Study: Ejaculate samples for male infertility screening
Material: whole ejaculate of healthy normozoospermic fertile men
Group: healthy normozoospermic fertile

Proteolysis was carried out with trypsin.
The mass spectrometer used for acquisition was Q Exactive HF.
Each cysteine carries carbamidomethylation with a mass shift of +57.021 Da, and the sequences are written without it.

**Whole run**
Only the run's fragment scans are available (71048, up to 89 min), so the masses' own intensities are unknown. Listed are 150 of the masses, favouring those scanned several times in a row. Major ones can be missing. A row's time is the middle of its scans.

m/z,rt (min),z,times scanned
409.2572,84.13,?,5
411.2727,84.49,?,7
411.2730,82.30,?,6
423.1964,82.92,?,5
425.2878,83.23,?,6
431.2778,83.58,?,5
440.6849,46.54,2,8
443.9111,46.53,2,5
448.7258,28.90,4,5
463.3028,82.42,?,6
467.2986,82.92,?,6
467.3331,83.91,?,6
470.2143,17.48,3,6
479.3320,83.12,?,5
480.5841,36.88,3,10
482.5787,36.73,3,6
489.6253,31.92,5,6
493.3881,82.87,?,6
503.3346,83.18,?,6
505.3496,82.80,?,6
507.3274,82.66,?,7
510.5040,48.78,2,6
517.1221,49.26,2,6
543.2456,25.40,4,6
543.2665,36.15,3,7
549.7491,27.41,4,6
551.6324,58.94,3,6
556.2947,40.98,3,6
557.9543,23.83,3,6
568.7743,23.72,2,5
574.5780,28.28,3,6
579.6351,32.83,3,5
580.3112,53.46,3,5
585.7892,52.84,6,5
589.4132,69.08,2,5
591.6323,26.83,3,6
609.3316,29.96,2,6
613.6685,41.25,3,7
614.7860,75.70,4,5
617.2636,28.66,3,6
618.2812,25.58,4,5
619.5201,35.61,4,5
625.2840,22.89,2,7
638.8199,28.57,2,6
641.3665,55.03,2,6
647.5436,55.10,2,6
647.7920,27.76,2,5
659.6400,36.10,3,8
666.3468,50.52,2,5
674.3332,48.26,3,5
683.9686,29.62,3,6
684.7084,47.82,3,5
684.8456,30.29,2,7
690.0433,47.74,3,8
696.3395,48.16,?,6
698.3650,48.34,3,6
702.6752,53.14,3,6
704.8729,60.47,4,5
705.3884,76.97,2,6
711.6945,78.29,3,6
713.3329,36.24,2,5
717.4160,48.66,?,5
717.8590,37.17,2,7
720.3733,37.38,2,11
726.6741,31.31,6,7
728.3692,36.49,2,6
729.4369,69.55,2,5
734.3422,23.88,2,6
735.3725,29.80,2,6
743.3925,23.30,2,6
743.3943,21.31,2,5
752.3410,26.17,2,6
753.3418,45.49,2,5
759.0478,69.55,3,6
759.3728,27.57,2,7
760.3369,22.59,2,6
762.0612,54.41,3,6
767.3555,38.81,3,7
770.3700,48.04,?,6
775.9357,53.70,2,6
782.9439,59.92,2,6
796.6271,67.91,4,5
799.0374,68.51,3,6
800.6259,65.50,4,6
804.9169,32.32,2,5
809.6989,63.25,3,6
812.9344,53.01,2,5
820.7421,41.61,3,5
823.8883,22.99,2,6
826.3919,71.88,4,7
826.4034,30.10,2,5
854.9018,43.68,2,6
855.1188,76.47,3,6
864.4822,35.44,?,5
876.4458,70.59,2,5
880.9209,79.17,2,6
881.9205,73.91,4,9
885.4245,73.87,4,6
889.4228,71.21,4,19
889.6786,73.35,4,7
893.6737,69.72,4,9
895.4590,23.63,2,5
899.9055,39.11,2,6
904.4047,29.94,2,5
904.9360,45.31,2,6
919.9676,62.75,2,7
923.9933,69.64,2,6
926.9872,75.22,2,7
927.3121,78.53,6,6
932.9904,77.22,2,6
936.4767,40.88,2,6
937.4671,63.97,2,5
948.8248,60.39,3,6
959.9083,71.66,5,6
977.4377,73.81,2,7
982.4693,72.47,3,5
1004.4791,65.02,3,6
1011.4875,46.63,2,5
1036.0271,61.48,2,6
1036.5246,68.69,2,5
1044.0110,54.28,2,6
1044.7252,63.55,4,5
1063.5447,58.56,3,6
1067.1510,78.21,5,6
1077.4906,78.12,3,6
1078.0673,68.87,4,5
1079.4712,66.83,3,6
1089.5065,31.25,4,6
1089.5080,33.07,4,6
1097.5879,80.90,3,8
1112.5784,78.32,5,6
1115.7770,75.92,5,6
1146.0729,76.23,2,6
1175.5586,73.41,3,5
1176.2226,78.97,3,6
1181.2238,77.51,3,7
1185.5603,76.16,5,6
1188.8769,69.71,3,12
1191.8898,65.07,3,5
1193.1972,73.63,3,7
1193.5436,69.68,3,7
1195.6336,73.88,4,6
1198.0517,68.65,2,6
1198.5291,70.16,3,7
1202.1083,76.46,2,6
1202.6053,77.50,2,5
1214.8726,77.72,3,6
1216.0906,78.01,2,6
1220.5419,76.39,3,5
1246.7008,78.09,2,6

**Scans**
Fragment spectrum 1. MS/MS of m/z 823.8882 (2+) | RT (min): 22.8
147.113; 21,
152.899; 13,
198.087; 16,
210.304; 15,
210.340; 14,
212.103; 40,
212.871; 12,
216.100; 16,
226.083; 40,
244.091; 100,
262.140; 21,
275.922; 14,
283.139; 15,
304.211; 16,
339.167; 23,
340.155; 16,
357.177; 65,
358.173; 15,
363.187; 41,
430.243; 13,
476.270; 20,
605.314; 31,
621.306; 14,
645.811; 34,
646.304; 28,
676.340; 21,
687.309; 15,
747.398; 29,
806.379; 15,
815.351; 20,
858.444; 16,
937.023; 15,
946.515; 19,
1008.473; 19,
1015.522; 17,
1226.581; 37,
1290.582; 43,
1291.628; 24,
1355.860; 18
Top hit: QDLPNAM[Oxidation]NAAEITDK
Posterior probability: 99%
Protein: ADP-ribosylation factor 1 (ARF1, P84077) (or a close relative)
Peak annotations: 147.113 y1 +K, 262.140 y2 +D, 363.187 y3 +T, 476.270 y4 +I, 605.314 y5 +E, 676.340 y6 +A, 747.398 y7 +A, 1008.473 y9 +M[Oxidation]N, 1290.582 y12 +PNA, 645.811 y12²⁺, 244.091 b2 +QD, 357.177 b3 +L, 226.083 b2-H2O, 339.167 b3-H2O, 340.155 b3-NH3, 621.306 b6-H2O, 216.100 a2, 212.103 internal PN, 283.139 internal PNA

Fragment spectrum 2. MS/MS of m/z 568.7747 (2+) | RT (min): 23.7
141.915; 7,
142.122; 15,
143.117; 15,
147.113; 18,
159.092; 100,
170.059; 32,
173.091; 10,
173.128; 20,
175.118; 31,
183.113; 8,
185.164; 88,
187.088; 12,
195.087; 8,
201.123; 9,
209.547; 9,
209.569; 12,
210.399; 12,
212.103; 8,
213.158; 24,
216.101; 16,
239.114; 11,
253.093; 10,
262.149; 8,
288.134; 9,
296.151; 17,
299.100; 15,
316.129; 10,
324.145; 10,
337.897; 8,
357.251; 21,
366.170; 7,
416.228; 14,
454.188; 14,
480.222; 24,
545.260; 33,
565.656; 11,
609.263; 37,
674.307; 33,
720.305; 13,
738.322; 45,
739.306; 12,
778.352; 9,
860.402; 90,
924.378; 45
Top hit: LVWEEAM[Oxidation]SR
Posterior probability: 99%
Protein: Extracellular matrix protein 1 (ECM1, Q16610)
Peak annotations: 175.118 y1 +R, 262.149 y2 +S, 480.222 y4 +AM[Oxidation], 609.263 y5 +E, 924.378 y7 +WE, 213.158 b2 +LV, 674.307 y6-CH4SO, 454.188 y7-NH3²⁺, 185.164 a2, 288.134 internal WE-CO, 316.129 internal WE, 159.092 immonium W

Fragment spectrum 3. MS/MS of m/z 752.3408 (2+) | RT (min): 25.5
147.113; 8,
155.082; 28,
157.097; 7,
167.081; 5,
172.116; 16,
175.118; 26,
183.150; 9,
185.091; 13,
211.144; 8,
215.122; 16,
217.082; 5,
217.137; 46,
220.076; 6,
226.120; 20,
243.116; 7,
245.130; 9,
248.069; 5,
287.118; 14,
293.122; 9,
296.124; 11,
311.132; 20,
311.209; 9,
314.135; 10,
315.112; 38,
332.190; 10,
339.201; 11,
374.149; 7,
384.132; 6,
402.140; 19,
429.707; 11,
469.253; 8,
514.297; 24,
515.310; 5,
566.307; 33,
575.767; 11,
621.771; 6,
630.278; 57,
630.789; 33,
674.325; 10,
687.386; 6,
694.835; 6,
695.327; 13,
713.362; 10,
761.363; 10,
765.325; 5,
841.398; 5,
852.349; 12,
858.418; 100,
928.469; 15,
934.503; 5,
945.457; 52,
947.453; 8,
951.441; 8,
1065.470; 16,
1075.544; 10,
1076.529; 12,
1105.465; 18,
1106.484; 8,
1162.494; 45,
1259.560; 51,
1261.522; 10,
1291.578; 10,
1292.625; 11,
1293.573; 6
Top hit: MLPGCSPSCPLER
Posterior probability: 99%
Protein: Prostatic acid phosphatase (ACP3, P15309)
Peak annotations: 175.118 y1 +R, 514.297 y4 +PLE, 674.325 y5 +C, 761.363 y6 +S, 858.418 y7 +P, 429.707 y7²⁺, 945.457 y8 +S, 1105.465 y9 +C, 1162.494 y10 +G, 1259.560 y11 +P, 630.278 y11²⁺, 245.130 b2 +ML, 841.398 y7-NH3, 621.771 y11-NH3²⁺, 217.137 a2, 155.082 internal PG, 157.097 internal SP-CO, 167.081 internal SP-H2O, 183.150 internal LP-CO, 185.091 internal SP, 211.144 internal LP, 220.076 internal CS-CO, 248.069 internal CS, 315.112 internal PGC, 402.140 internal PGCS

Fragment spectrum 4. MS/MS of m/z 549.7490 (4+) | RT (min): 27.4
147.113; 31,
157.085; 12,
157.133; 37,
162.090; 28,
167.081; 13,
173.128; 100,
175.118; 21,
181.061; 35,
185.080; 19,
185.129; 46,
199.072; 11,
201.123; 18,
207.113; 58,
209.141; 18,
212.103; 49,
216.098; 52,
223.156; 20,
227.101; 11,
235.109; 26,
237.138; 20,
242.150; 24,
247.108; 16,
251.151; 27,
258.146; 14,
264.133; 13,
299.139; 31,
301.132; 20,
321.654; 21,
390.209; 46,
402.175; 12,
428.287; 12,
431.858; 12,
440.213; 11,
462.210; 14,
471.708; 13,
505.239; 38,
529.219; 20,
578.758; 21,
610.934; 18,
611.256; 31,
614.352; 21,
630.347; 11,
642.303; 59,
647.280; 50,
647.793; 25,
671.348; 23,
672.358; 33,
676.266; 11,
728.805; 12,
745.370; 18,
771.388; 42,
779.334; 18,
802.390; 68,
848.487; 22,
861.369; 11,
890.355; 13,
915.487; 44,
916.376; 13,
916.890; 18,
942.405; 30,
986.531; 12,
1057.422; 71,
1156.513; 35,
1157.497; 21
Top hit: FSIQYTYHVDANDHDQSR
Posterior probability: 99%
Protein: Semenogelin-1 (SEMG1, P04279)
Peak annotations: 175.118 y1 +R, 390.209 y3 +QS, 505.239 y4 +D, 642.303 y5 +H, 321.654 y5²⁺, 942.405 y8 +AND, 471.708 y8²⁺, 1057.422 y9 +D, 529.219 y9²⁺, 1156.513 y10 +V, 578.758 y10²⁺, 647.280 y11²⁺ +H, 431.858 y11³⁺, 728.805 y12²⁺ +Y, 779.334 y13²⁺ +T, 235.109 b2 +FS, 916.376 y15-NH3²⁺, 207.113 a2, 402.175 internal TYH

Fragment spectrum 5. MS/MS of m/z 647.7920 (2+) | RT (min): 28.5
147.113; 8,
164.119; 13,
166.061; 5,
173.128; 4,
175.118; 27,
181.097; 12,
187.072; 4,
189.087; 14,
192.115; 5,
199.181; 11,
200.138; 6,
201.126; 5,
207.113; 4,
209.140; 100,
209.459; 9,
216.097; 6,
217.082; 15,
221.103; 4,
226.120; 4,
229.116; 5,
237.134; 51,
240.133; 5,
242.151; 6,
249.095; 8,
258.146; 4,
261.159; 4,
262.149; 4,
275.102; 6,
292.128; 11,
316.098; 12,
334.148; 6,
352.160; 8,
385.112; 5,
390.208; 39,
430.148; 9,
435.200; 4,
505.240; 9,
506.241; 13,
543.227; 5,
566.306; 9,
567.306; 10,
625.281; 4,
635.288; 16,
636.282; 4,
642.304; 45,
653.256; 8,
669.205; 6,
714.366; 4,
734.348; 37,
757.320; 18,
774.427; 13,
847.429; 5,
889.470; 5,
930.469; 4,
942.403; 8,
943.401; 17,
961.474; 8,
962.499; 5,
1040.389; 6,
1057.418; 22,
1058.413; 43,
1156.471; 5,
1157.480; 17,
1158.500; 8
Top hit: EGM[Oxidation]NIVEAMER
Posterior probability: 99%
Protein: Peptidyl-prolyl cis-trans isomerase A (PPIA, P62937)
Peak annotations: 175.118 y1 +R, 435.200 y3 +ME, 506.241 y4 +A, 635.288 y5 +E, 734.348 y6 +V, 847.429 y7 +I, 961.474 y8 +N, 187.072 b2 +EG, 316.098 b3-H2O, 543.227 b5-H2O

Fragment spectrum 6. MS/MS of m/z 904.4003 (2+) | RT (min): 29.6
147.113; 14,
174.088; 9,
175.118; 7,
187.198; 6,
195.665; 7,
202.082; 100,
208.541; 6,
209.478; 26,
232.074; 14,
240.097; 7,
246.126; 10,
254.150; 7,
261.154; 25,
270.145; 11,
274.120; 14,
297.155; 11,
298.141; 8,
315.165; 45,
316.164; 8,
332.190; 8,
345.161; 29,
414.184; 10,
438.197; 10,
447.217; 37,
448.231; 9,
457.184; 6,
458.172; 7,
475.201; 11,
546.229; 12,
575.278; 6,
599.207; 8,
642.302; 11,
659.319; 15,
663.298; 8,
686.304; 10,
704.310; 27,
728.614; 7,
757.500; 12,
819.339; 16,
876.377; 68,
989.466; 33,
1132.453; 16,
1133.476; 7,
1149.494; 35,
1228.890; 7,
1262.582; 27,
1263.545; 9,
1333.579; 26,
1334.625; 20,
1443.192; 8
Top hit: SNLCALCIGDEQGENK
Posterior probability: 99%
Protein: Lactotransferrin (LTF, P02788)
Peak annotations: 147.113 y1 +K, 261.154 y2 +N, 447.217 y4 +GE, 575.278 y5 +Q, 704.310 y6 +E, 876.377 y8 +GD, 1149.494 y10 +CI, 1262.582 y11 +L, 1333.579 y12 +A, 202.082 b2 +SN, 315.165 b3 +L, 475.201 b4 +C, 546.229 b5 +A, 659.319 b6 +L, 819.339 b7 +C, 989.466 b9 +IG, 686.304 y6-H2O, 1132.453 y10-NH3, 297.155 b3-H2O, 298.141 b3-NH3, 457.184 b4-H2O, 458.172 b4-NH3, 642.302 b6-NH3, 174.088 a2, 232.074 internal CA, 246.126 internal LC-CO, 274.120 internal LC, 345.161 internal LCA

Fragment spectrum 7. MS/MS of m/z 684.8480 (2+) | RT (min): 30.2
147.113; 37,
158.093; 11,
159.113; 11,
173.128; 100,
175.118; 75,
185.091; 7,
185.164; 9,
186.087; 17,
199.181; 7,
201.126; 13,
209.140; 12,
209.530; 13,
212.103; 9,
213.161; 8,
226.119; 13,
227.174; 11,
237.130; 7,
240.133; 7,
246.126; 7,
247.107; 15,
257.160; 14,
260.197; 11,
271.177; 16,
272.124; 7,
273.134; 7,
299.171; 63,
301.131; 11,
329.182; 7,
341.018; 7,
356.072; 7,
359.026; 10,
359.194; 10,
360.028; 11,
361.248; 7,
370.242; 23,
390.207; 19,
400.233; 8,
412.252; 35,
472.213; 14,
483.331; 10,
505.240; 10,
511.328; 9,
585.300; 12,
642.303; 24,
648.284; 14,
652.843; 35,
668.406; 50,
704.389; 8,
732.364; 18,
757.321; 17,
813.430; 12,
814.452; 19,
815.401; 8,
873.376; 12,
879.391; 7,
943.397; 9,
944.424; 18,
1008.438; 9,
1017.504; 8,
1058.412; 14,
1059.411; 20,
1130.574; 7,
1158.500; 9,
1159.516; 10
Top hit: AREDIFM[Oxidation]ETLK
Posterior probability: 90%
Protein: Zinc-alpha-2-glycoprotein (AZGP1, P25311)
Peak annotations: 147.113 y1 +K, 260.197 y2 +L, 361.248 y3 +T, 472.213 b4, 585.300 b5 +I, 732.364 b6 +F, 879.391 b7 +M[Oxidation], 1008.438 b8 +E, 815.401 b7-CH4SO, 652.843 precursor-CH4SO²⁺

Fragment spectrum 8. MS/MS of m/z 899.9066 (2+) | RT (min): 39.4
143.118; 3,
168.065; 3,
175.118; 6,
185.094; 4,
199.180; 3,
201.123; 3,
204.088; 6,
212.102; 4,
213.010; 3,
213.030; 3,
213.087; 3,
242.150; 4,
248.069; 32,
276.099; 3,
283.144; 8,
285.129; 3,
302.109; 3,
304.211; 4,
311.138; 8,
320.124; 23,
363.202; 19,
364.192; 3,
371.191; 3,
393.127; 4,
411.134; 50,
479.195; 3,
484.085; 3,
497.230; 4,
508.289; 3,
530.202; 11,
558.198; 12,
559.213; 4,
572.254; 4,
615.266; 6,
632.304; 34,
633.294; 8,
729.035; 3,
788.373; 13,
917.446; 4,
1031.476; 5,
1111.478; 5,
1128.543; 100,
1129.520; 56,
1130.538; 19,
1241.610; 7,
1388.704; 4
Top hit: SCYFIPNEGVPGDSTR
Posterior probability: 99%
Protein: Beta-microseminoprotein (MSMB, P08118)
Peak annotations: 175.118 y1 +R, 363.202 y3 +ST, 632.304 y6 +PGD, 917.446 y9 +EGV, 1031.476 y10 +N, 1128.543 y11 +P, 1241.610 y12 +I, 1388.704 y13 +F, 248.069 b2 +SC, 411.134 b3 +Y, 558.198 b4 +F, 615.266 y6-NH3, 393.127 b3-H2O, 212.102 internal PN, 283.144 internal YF-CO, 311.138 internal YF

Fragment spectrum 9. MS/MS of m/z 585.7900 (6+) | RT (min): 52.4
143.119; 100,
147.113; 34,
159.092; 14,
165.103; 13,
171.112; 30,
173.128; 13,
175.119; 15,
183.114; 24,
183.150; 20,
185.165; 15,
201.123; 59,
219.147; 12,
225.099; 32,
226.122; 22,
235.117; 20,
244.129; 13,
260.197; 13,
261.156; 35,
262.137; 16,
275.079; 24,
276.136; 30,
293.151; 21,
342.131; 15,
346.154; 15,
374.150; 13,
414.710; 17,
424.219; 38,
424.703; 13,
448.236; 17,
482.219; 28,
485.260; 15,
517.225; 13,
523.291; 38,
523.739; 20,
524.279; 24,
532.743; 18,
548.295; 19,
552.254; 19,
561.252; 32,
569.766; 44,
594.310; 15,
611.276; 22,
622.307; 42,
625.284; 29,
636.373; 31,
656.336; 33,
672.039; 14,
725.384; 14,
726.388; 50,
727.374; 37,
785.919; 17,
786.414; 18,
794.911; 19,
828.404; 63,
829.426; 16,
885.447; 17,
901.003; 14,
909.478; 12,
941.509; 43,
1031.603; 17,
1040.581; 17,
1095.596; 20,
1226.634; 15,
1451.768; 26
Top hit: HSLFHPEDTGQVFQVSHSFPHPLYDM[Oxidation]SLLK
Posterior probability: 90%
Protein: Prostate-specific antigen (KLK3, P07288)
Peak annotations: 147.113 y1 +K, 260.197 y2 +L, 885.447 y7, 1095.596 y9 +PL, 548.295 y9²⁺, 225.099 b2 +HS, 485.260 b4 +LF, 622.307 b5 +H, 424.703 b7²⁺ +PE, 482.219 b8²⁺ +D, 532.743 b9²⁺ +T, 561.252 b10²⁺ +G, 625.284 b11²⁺ +Q, 656.336 y11-H2O²⁺, 523.739 b9-H2O²⁺, 552.254 b10-H2O²⁺, 342.131 internal PED

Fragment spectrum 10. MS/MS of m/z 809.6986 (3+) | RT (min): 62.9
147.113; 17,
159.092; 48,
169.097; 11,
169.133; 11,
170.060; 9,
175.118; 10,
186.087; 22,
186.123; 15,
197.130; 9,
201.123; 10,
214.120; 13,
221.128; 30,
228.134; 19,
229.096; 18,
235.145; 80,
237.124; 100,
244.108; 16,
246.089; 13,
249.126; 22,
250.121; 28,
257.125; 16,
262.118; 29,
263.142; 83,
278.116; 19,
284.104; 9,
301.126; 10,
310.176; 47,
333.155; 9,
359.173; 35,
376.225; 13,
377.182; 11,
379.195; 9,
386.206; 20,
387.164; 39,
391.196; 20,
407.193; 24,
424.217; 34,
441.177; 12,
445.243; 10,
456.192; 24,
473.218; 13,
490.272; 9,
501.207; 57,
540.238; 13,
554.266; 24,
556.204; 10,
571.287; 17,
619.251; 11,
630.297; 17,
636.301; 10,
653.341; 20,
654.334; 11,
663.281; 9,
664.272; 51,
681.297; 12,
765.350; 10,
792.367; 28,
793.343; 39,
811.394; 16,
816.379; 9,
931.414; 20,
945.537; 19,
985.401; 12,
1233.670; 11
Top hit: VYINYYDMNAANVGWNNSTFA
Posterior probability: 90%
Protein: Macrophage migration inhibitory factor (MIF, P14174)
Peak annotations: 237.124 y2 +FA, 263.142 b2 +VY, 376.225 b3 +I, 490.272 b4 +N, 653.341 b5 +Y, 816.379 b6 +Y, 931.414 b7 +D, 407.193 y4-H2O, 636.301 b5-NH3, 235.145 a2, 257.125 internal NAA, 441.177 internal NYY, 554.266 internal YINY, 556.204 internal NYYD, 159.092 immonium W

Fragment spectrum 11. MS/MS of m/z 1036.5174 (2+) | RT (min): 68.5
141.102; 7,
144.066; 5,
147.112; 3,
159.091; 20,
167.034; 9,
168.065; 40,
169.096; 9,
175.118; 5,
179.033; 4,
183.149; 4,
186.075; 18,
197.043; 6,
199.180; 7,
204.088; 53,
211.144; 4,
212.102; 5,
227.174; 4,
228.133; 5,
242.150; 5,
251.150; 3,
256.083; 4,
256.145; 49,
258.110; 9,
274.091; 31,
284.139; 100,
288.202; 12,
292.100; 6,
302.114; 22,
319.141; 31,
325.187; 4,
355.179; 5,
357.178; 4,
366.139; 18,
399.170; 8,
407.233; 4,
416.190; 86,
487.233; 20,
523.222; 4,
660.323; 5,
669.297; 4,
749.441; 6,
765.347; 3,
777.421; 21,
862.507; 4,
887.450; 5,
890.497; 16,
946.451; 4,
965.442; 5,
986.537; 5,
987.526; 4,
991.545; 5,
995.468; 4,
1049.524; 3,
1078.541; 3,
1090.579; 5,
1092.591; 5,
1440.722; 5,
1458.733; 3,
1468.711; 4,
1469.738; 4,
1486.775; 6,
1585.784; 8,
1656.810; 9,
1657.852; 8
Top hit: LQDGLLHITTCSFVAPWN
Posterior probability: 99%
Protein: Metalloproteinase inhibitor 1 (TIMP1, P01033)
Peak annotations: 319.141 y2 +WN, 416.190 y3 +P, 487.233 y4 +A, 242.150 b2 +LQ, 357.178 b3 +D, 777.421 b7, 890.497 b8 +I, 991.545 b9 +T, 1092.591 b10 +T, 1585.784 b14, 1656.810 b15 +A, 302.114 y2-NH3, 399.170 y3-NH3, 1468.711 b13-H2O, 1469.738 b13-NH3, 862.507 a8, 159.091 immonium W

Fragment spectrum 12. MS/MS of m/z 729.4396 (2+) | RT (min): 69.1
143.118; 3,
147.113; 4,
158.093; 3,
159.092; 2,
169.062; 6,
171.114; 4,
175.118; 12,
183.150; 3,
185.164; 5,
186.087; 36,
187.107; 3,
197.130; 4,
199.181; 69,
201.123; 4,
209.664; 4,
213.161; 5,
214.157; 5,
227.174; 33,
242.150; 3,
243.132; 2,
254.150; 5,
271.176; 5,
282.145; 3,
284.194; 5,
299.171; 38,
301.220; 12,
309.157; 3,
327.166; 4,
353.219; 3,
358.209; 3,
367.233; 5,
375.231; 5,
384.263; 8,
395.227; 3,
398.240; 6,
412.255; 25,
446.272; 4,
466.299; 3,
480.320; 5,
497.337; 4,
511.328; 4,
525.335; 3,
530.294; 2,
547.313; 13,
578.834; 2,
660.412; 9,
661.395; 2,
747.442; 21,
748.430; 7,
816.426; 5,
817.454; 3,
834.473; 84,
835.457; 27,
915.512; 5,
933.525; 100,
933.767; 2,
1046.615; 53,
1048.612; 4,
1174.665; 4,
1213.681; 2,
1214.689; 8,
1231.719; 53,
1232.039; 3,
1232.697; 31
Top hit: LIGQIVSSITASLR
Posterior probability: 99%
Protein: Tubulin alpha-3C chain (TUBA3C, P0DPH7) (or a close relative)
Peak annotations: 175.118 y1 +R, 375.231 y3 +SL, 446.272 y4 +A, 547.313 y5 +T, 660.412 y6 +I, 747.442 y7 +S, 834.473 y8 +S, 933.525 y9 +V, 1046.615 y10 +I, 1174.665 y11 +Q, 1231.719 y12 +G, 227.174 b2 +LI, 284.194 b3 +G, 412.255 b4 +Q, 525.335 b5 +I, 158.093 y1-NH3, 271.176 y2-NH3, 358.209 y3-NH3, 530.294 y5-NH3, 817.454 y8-NH3, 915.512 y9-H2O, 578.834 y11-H2O²⁺, 1213.681 y12-H2O, 1214.689 y12-NH3, 395.227 b4-NH3, 199.181 a2, 143.118 internal IG-CO, 171.114 internal IG, 185.164 internal IV-CO, 186.087 internal GQ, 187.107 internal VS, 201.123 internal SI, 213.161 internal IV, 242.150 internal QI, 299.171 internal IGQ, 398.240 internal GQIV

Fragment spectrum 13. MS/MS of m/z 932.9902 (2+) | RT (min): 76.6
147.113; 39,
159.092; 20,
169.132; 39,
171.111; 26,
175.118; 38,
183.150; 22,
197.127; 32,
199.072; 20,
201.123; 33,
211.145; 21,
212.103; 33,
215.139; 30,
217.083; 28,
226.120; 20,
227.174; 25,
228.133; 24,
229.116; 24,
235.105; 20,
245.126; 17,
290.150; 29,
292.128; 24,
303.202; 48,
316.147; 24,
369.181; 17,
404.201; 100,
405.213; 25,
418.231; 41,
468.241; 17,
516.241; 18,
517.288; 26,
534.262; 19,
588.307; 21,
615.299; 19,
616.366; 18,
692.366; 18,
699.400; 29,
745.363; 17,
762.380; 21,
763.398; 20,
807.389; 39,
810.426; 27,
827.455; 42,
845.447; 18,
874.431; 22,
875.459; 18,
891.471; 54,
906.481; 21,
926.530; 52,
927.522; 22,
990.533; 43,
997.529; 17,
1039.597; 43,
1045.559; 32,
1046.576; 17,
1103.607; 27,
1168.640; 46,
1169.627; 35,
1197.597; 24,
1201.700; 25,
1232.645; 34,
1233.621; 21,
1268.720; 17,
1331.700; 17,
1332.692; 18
Top hit: LGFSEVELVQM[Oxidation]VVDGVK
Posterior probability: 99%
Protein: Creatine kinase B-type (CKB, P12277)
Peak annotations: 147.113 y1 +K, 303.202 y3 +GV, 418.231 y4 +D, 517.288 y5 +V, 616.366 y6 +V, 763.398 y7 +M[Oxidation], 891.471 y8 +Q, 990.533 y9 +V, 1103.607 y10 +L, 1232.645 y11 +E, 1331.700 y12 +V, 171.111 b2 +LG, 405.213 b4 +FS, 534.262 b5 +E, 762.380 b7 +VE, 875.459 b8 +L, 699.400 y7-CH4SO, 874.431 y8-NH3, 926.530 y9-CH4SO, 516.241 b5-H2O, 292.128 internal GFS, 1332.692 y12 13C

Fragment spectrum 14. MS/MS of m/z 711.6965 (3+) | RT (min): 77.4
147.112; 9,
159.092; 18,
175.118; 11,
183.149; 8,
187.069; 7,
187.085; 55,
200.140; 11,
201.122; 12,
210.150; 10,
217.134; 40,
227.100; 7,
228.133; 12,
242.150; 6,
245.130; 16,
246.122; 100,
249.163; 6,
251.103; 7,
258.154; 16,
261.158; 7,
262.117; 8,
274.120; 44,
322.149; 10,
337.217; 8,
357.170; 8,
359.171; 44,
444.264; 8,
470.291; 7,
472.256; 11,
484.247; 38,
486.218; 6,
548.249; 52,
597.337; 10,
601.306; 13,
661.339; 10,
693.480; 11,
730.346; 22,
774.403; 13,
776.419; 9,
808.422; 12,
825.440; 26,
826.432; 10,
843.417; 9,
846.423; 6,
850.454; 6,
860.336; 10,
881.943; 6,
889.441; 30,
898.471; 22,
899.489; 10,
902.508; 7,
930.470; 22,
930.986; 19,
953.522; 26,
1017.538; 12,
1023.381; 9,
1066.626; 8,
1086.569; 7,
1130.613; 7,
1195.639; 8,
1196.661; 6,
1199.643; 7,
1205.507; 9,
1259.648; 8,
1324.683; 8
Top hit: SWPFNLEEIKDLLPEM[Oxidation]R
Posterior probability: 99%
Protein: Ribonuclease T2 (RNASET2, O00584)
Peak annotations: 175.118 y1 +R, 322.149 y2 +M[Oxidation], 548.249 y4 +PE, 661.339 y5 +L, 774.403 y6 +L, 889.441 y7 +D, 1017.538 y8 +K, 1130.613 y9 +I, 1259.648 y10 +E, 808.422 y13²⁺ +NLE, 881.943 y14²⁺ +F, 930.470 y15²⁺ +P, 274.120 b2 +SW, 258.154 y2-CH4SO, 484.247 y4-CH4SO, 825.440 y7-CH4SO, 776.419 y13-CH4SO²⁺, 898.471 y15-CH4SO²⁺, 246.122 a2, 359.171 internal PFN, 470.291 internal IKDL, 486.218 internal NLEE, 159.092 immonium W

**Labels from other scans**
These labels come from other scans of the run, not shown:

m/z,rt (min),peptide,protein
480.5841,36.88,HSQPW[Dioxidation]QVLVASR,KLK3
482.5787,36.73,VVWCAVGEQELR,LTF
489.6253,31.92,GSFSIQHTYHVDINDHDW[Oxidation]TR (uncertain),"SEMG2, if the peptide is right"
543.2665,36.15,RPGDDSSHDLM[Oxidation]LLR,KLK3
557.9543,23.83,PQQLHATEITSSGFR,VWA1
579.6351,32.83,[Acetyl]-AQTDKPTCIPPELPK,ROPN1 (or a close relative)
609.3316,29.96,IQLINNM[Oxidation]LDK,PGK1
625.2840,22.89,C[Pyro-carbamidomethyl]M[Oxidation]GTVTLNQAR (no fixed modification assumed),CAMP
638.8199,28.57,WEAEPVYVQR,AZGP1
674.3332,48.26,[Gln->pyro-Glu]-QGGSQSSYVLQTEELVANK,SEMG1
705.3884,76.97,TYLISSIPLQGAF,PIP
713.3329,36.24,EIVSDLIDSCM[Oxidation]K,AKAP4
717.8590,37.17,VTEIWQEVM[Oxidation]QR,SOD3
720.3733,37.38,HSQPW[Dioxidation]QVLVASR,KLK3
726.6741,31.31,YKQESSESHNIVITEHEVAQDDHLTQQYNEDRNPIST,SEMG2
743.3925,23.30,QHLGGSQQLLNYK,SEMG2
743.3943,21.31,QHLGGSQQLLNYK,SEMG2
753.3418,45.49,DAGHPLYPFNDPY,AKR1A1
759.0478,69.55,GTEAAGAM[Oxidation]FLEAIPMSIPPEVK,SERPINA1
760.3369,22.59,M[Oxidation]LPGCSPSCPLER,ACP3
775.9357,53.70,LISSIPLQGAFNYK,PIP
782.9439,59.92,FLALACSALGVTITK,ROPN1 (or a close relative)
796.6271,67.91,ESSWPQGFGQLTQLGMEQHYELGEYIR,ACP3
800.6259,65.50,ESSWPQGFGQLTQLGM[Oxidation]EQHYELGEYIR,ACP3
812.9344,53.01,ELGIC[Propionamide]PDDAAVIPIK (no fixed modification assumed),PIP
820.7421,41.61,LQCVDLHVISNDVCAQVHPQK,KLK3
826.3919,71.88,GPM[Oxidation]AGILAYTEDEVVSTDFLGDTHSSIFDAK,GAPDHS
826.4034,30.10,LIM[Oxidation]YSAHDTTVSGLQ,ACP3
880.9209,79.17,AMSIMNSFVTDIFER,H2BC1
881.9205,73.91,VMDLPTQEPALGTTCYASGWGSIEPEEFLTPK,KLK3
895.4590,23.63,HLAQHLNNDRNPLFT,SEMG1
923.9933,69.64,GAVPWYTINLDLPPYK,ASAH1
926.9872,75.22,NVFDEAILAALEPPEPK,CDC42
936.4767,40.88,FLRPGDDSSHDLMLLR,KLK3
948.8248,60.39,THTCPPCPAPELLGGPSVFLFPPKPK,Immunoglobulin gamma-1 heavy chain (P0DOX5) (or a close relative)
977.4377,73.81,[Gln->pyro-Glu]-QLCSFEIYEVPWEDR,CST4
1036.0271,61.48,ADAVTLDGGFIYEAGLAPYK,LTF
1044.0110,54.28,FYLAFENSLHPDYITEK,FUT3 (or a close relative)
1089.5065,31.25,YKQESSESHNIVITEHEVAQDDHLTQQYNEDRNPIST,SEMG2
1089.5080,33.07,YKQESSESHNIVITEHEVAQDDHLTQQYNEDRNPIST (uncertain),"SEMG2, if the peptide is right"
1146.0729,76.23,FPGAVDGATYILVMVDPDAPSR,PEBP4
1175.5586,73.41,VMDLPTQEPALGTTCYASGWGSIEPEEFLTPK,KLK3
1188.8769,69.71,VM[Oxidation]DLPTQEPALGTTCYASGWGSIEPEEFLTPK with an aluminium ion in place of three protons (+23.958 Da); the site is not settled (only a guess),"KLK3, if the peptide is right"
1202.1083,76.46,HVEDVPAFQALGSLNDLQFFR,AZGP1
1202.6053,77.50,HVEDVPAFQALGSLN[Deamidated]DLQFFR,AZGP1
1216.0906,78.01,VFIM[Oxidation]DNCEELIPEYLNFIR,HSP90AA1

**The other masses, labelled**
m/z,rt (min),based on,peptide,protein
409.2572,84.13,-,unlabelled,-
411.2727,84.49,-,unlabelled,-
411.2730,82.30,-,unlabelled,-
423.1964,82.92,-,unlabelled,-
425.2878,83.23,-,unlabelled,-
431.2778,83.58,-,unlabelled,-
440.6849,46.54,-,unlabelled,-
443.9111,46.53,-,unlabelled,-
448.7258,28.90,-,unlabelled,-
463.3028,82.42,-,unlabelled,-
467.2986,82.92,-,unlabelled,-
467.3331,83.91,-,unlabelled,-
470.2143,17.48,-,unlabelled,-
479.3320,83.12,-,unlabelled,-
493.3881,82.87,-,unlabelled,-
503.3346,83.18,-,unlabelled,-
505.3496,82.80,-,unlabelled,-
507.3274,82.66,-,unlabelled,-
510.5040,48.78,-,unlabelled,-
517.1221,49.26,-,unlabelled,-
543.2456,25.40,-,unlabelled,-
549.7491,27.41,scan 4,FSIQYTYHVDANDHDQSR,SEMG1
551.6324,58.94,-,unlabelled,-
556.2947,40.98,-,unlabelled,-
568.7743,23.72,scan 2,LVWEEAM[Oxidation]SR,ECM1
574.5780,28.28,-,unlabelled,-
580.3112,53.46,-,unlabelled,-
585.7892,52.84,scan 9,HSLFHPEDTGQVFQVSHSFPHPLYDM[Oxidation]SLLK,KLK3
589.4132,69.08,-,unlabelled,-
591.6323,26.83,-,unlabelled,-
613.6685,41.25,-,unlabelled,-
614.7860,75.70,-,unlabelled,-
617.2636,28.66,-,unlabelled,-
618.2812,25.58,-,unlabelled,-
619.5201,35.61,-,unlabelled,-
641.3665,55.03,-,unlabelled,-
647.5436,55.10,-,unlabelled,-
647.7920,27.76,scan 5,EGM[Oxidation]NIVEAMER,PPIA
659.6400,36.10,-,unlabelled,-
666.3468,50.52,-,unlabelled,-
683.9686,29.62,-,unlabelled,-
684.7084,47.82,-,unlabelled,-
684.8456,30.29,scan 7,AREDIFM[Oxidation]ETLK,AZGP1
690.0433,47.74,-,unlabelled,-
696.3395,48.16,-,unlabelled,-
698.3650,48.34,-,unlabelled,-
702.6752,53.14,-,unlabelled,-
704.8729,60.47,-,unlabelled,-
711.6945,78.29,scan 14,SWPFNLEEIKDLLPEM[Oxidation]R,RNASET2
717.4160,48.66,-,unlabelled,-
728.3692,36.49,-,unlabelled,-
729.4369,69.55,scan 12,LIGQIVSSITASLR,TUBA3C (or a close relative)
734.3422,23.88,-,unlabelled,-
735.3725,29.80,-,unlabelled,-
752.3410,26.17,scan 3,MLPGCSPSCPLER,ACP3
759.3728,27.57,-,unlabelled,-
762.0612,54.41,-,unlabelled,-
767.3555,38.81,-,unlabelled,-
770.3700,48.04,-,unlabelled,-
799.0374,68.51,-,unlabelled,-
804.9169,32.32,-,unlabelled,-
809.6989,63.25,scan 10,VYINYYDMNAANVGWNNSTFA,MIF
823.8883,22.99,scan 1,QDLPNAM[Oxidation]NAAEITDK,ARF1 (or a close relative)
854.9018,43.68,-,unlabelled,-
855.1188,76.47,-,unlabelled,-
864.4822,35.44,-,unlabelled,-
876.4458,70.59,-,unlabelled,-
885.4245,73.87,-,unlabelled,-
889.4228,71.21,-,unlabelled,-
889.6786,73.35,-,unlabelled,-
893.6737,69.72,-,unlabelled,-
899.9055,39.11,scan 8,SCYFIPNEGVPGDSTR,MSMB
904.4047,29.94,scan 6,SNLCALCIGDEQGENK,LTF
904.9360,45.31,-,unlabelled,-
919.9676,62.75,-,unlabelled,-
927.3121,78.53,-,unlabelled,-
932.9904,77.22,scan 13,LGFSEVELVQM[Oxidation]VVDGVK,CKB
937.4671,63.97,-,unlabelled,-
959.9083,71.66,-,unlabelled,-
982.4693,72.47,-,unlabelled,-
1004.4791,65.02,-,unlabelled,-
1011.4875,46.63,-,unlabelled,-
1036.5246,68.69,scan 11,LQDGLLHITTCSFVAPWN,TIMP1
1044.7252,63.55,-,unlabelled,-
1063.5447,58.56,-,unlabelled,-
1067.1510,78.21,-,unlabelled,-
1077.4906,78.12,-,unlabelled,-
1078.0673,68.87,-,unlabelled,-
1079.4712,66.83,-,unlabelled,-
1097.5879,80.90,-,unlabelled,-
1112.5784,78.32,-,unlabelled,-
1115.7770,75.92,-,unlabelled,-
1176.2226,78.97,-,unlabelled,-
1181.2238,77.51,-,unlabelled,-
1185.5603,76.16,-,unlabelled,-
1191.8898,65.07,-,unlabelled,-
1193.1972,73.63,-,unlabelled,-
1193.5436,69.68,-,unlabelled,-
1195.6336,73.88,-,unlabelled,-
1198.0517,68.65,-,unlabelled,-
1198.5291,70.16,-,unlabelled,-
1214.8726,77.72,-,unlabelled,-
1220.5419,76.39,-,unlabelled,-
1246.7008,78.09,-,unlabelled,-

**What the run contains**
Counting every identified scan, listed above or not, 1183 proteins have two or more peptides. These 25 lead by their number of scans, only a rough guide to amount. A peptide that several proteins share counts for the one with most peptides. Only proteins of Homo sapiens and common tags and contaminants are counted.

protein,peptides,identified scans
"Semenogelin-2 (SEMG2, Q02383)",142,1036
"Prostate-specific antigen (KLK3, P07288)",100,722
"Semenogelin-1 (SEMG1, P04279)",91,713
"Prostatic acid phosphatase (ACP3, P15309)",75,619
"Prolactin-inducible protein (PIP, P12273)",42,562
"Albumin (ALB, P02768)",106,409
"Lactotransferrin (LTF, P02788)",69,293
"Zinc-alpha-2-glycoprotein (AZGP1, P25311)",40,243
"Clusterin (CLU, P10909)",35,235
"Fibronectin (FN1, P02751)",94,224
"Cystatin-S (CST4, P01036)",18,200
"Protein-glutamine gamma-glutamyltransferase 4 (TGM4, P49221)",63,150
"A-kinase anchor protein 4 (AKAP4, Q5JQC9)",46,141
"Carboxypeptidase E (CPE, P16870)",41,123
"Alpha-1-antitrypsin (SERPINA1, P01009)",41,112
"Cystatin-C (CST3, P01034)",20,109
"Glycodelin (PAEP, P09466)",16,107
"Plasma serine protease inhibitor (SERPINA5, P05154)",32,105
"Actin, cytoplasmic 2 (ACTG1, P63261)",26,105
"Aminopeptidase N (ANPEP, P15144)",43,104
"Mucin-6 (MUC6, Q6W4X9)",49,103
"Tubulin beta-4B chain (TUBB4B, P68371)",31,96
"Metalloproteinase inhibitor 1 (TIMP1, P01033)",23,93
"NPC intracellular cholesterol transporter 2 (NPC2, P61916)",16,91
"Creatine kinase B-type (CKB, P12277)",23,83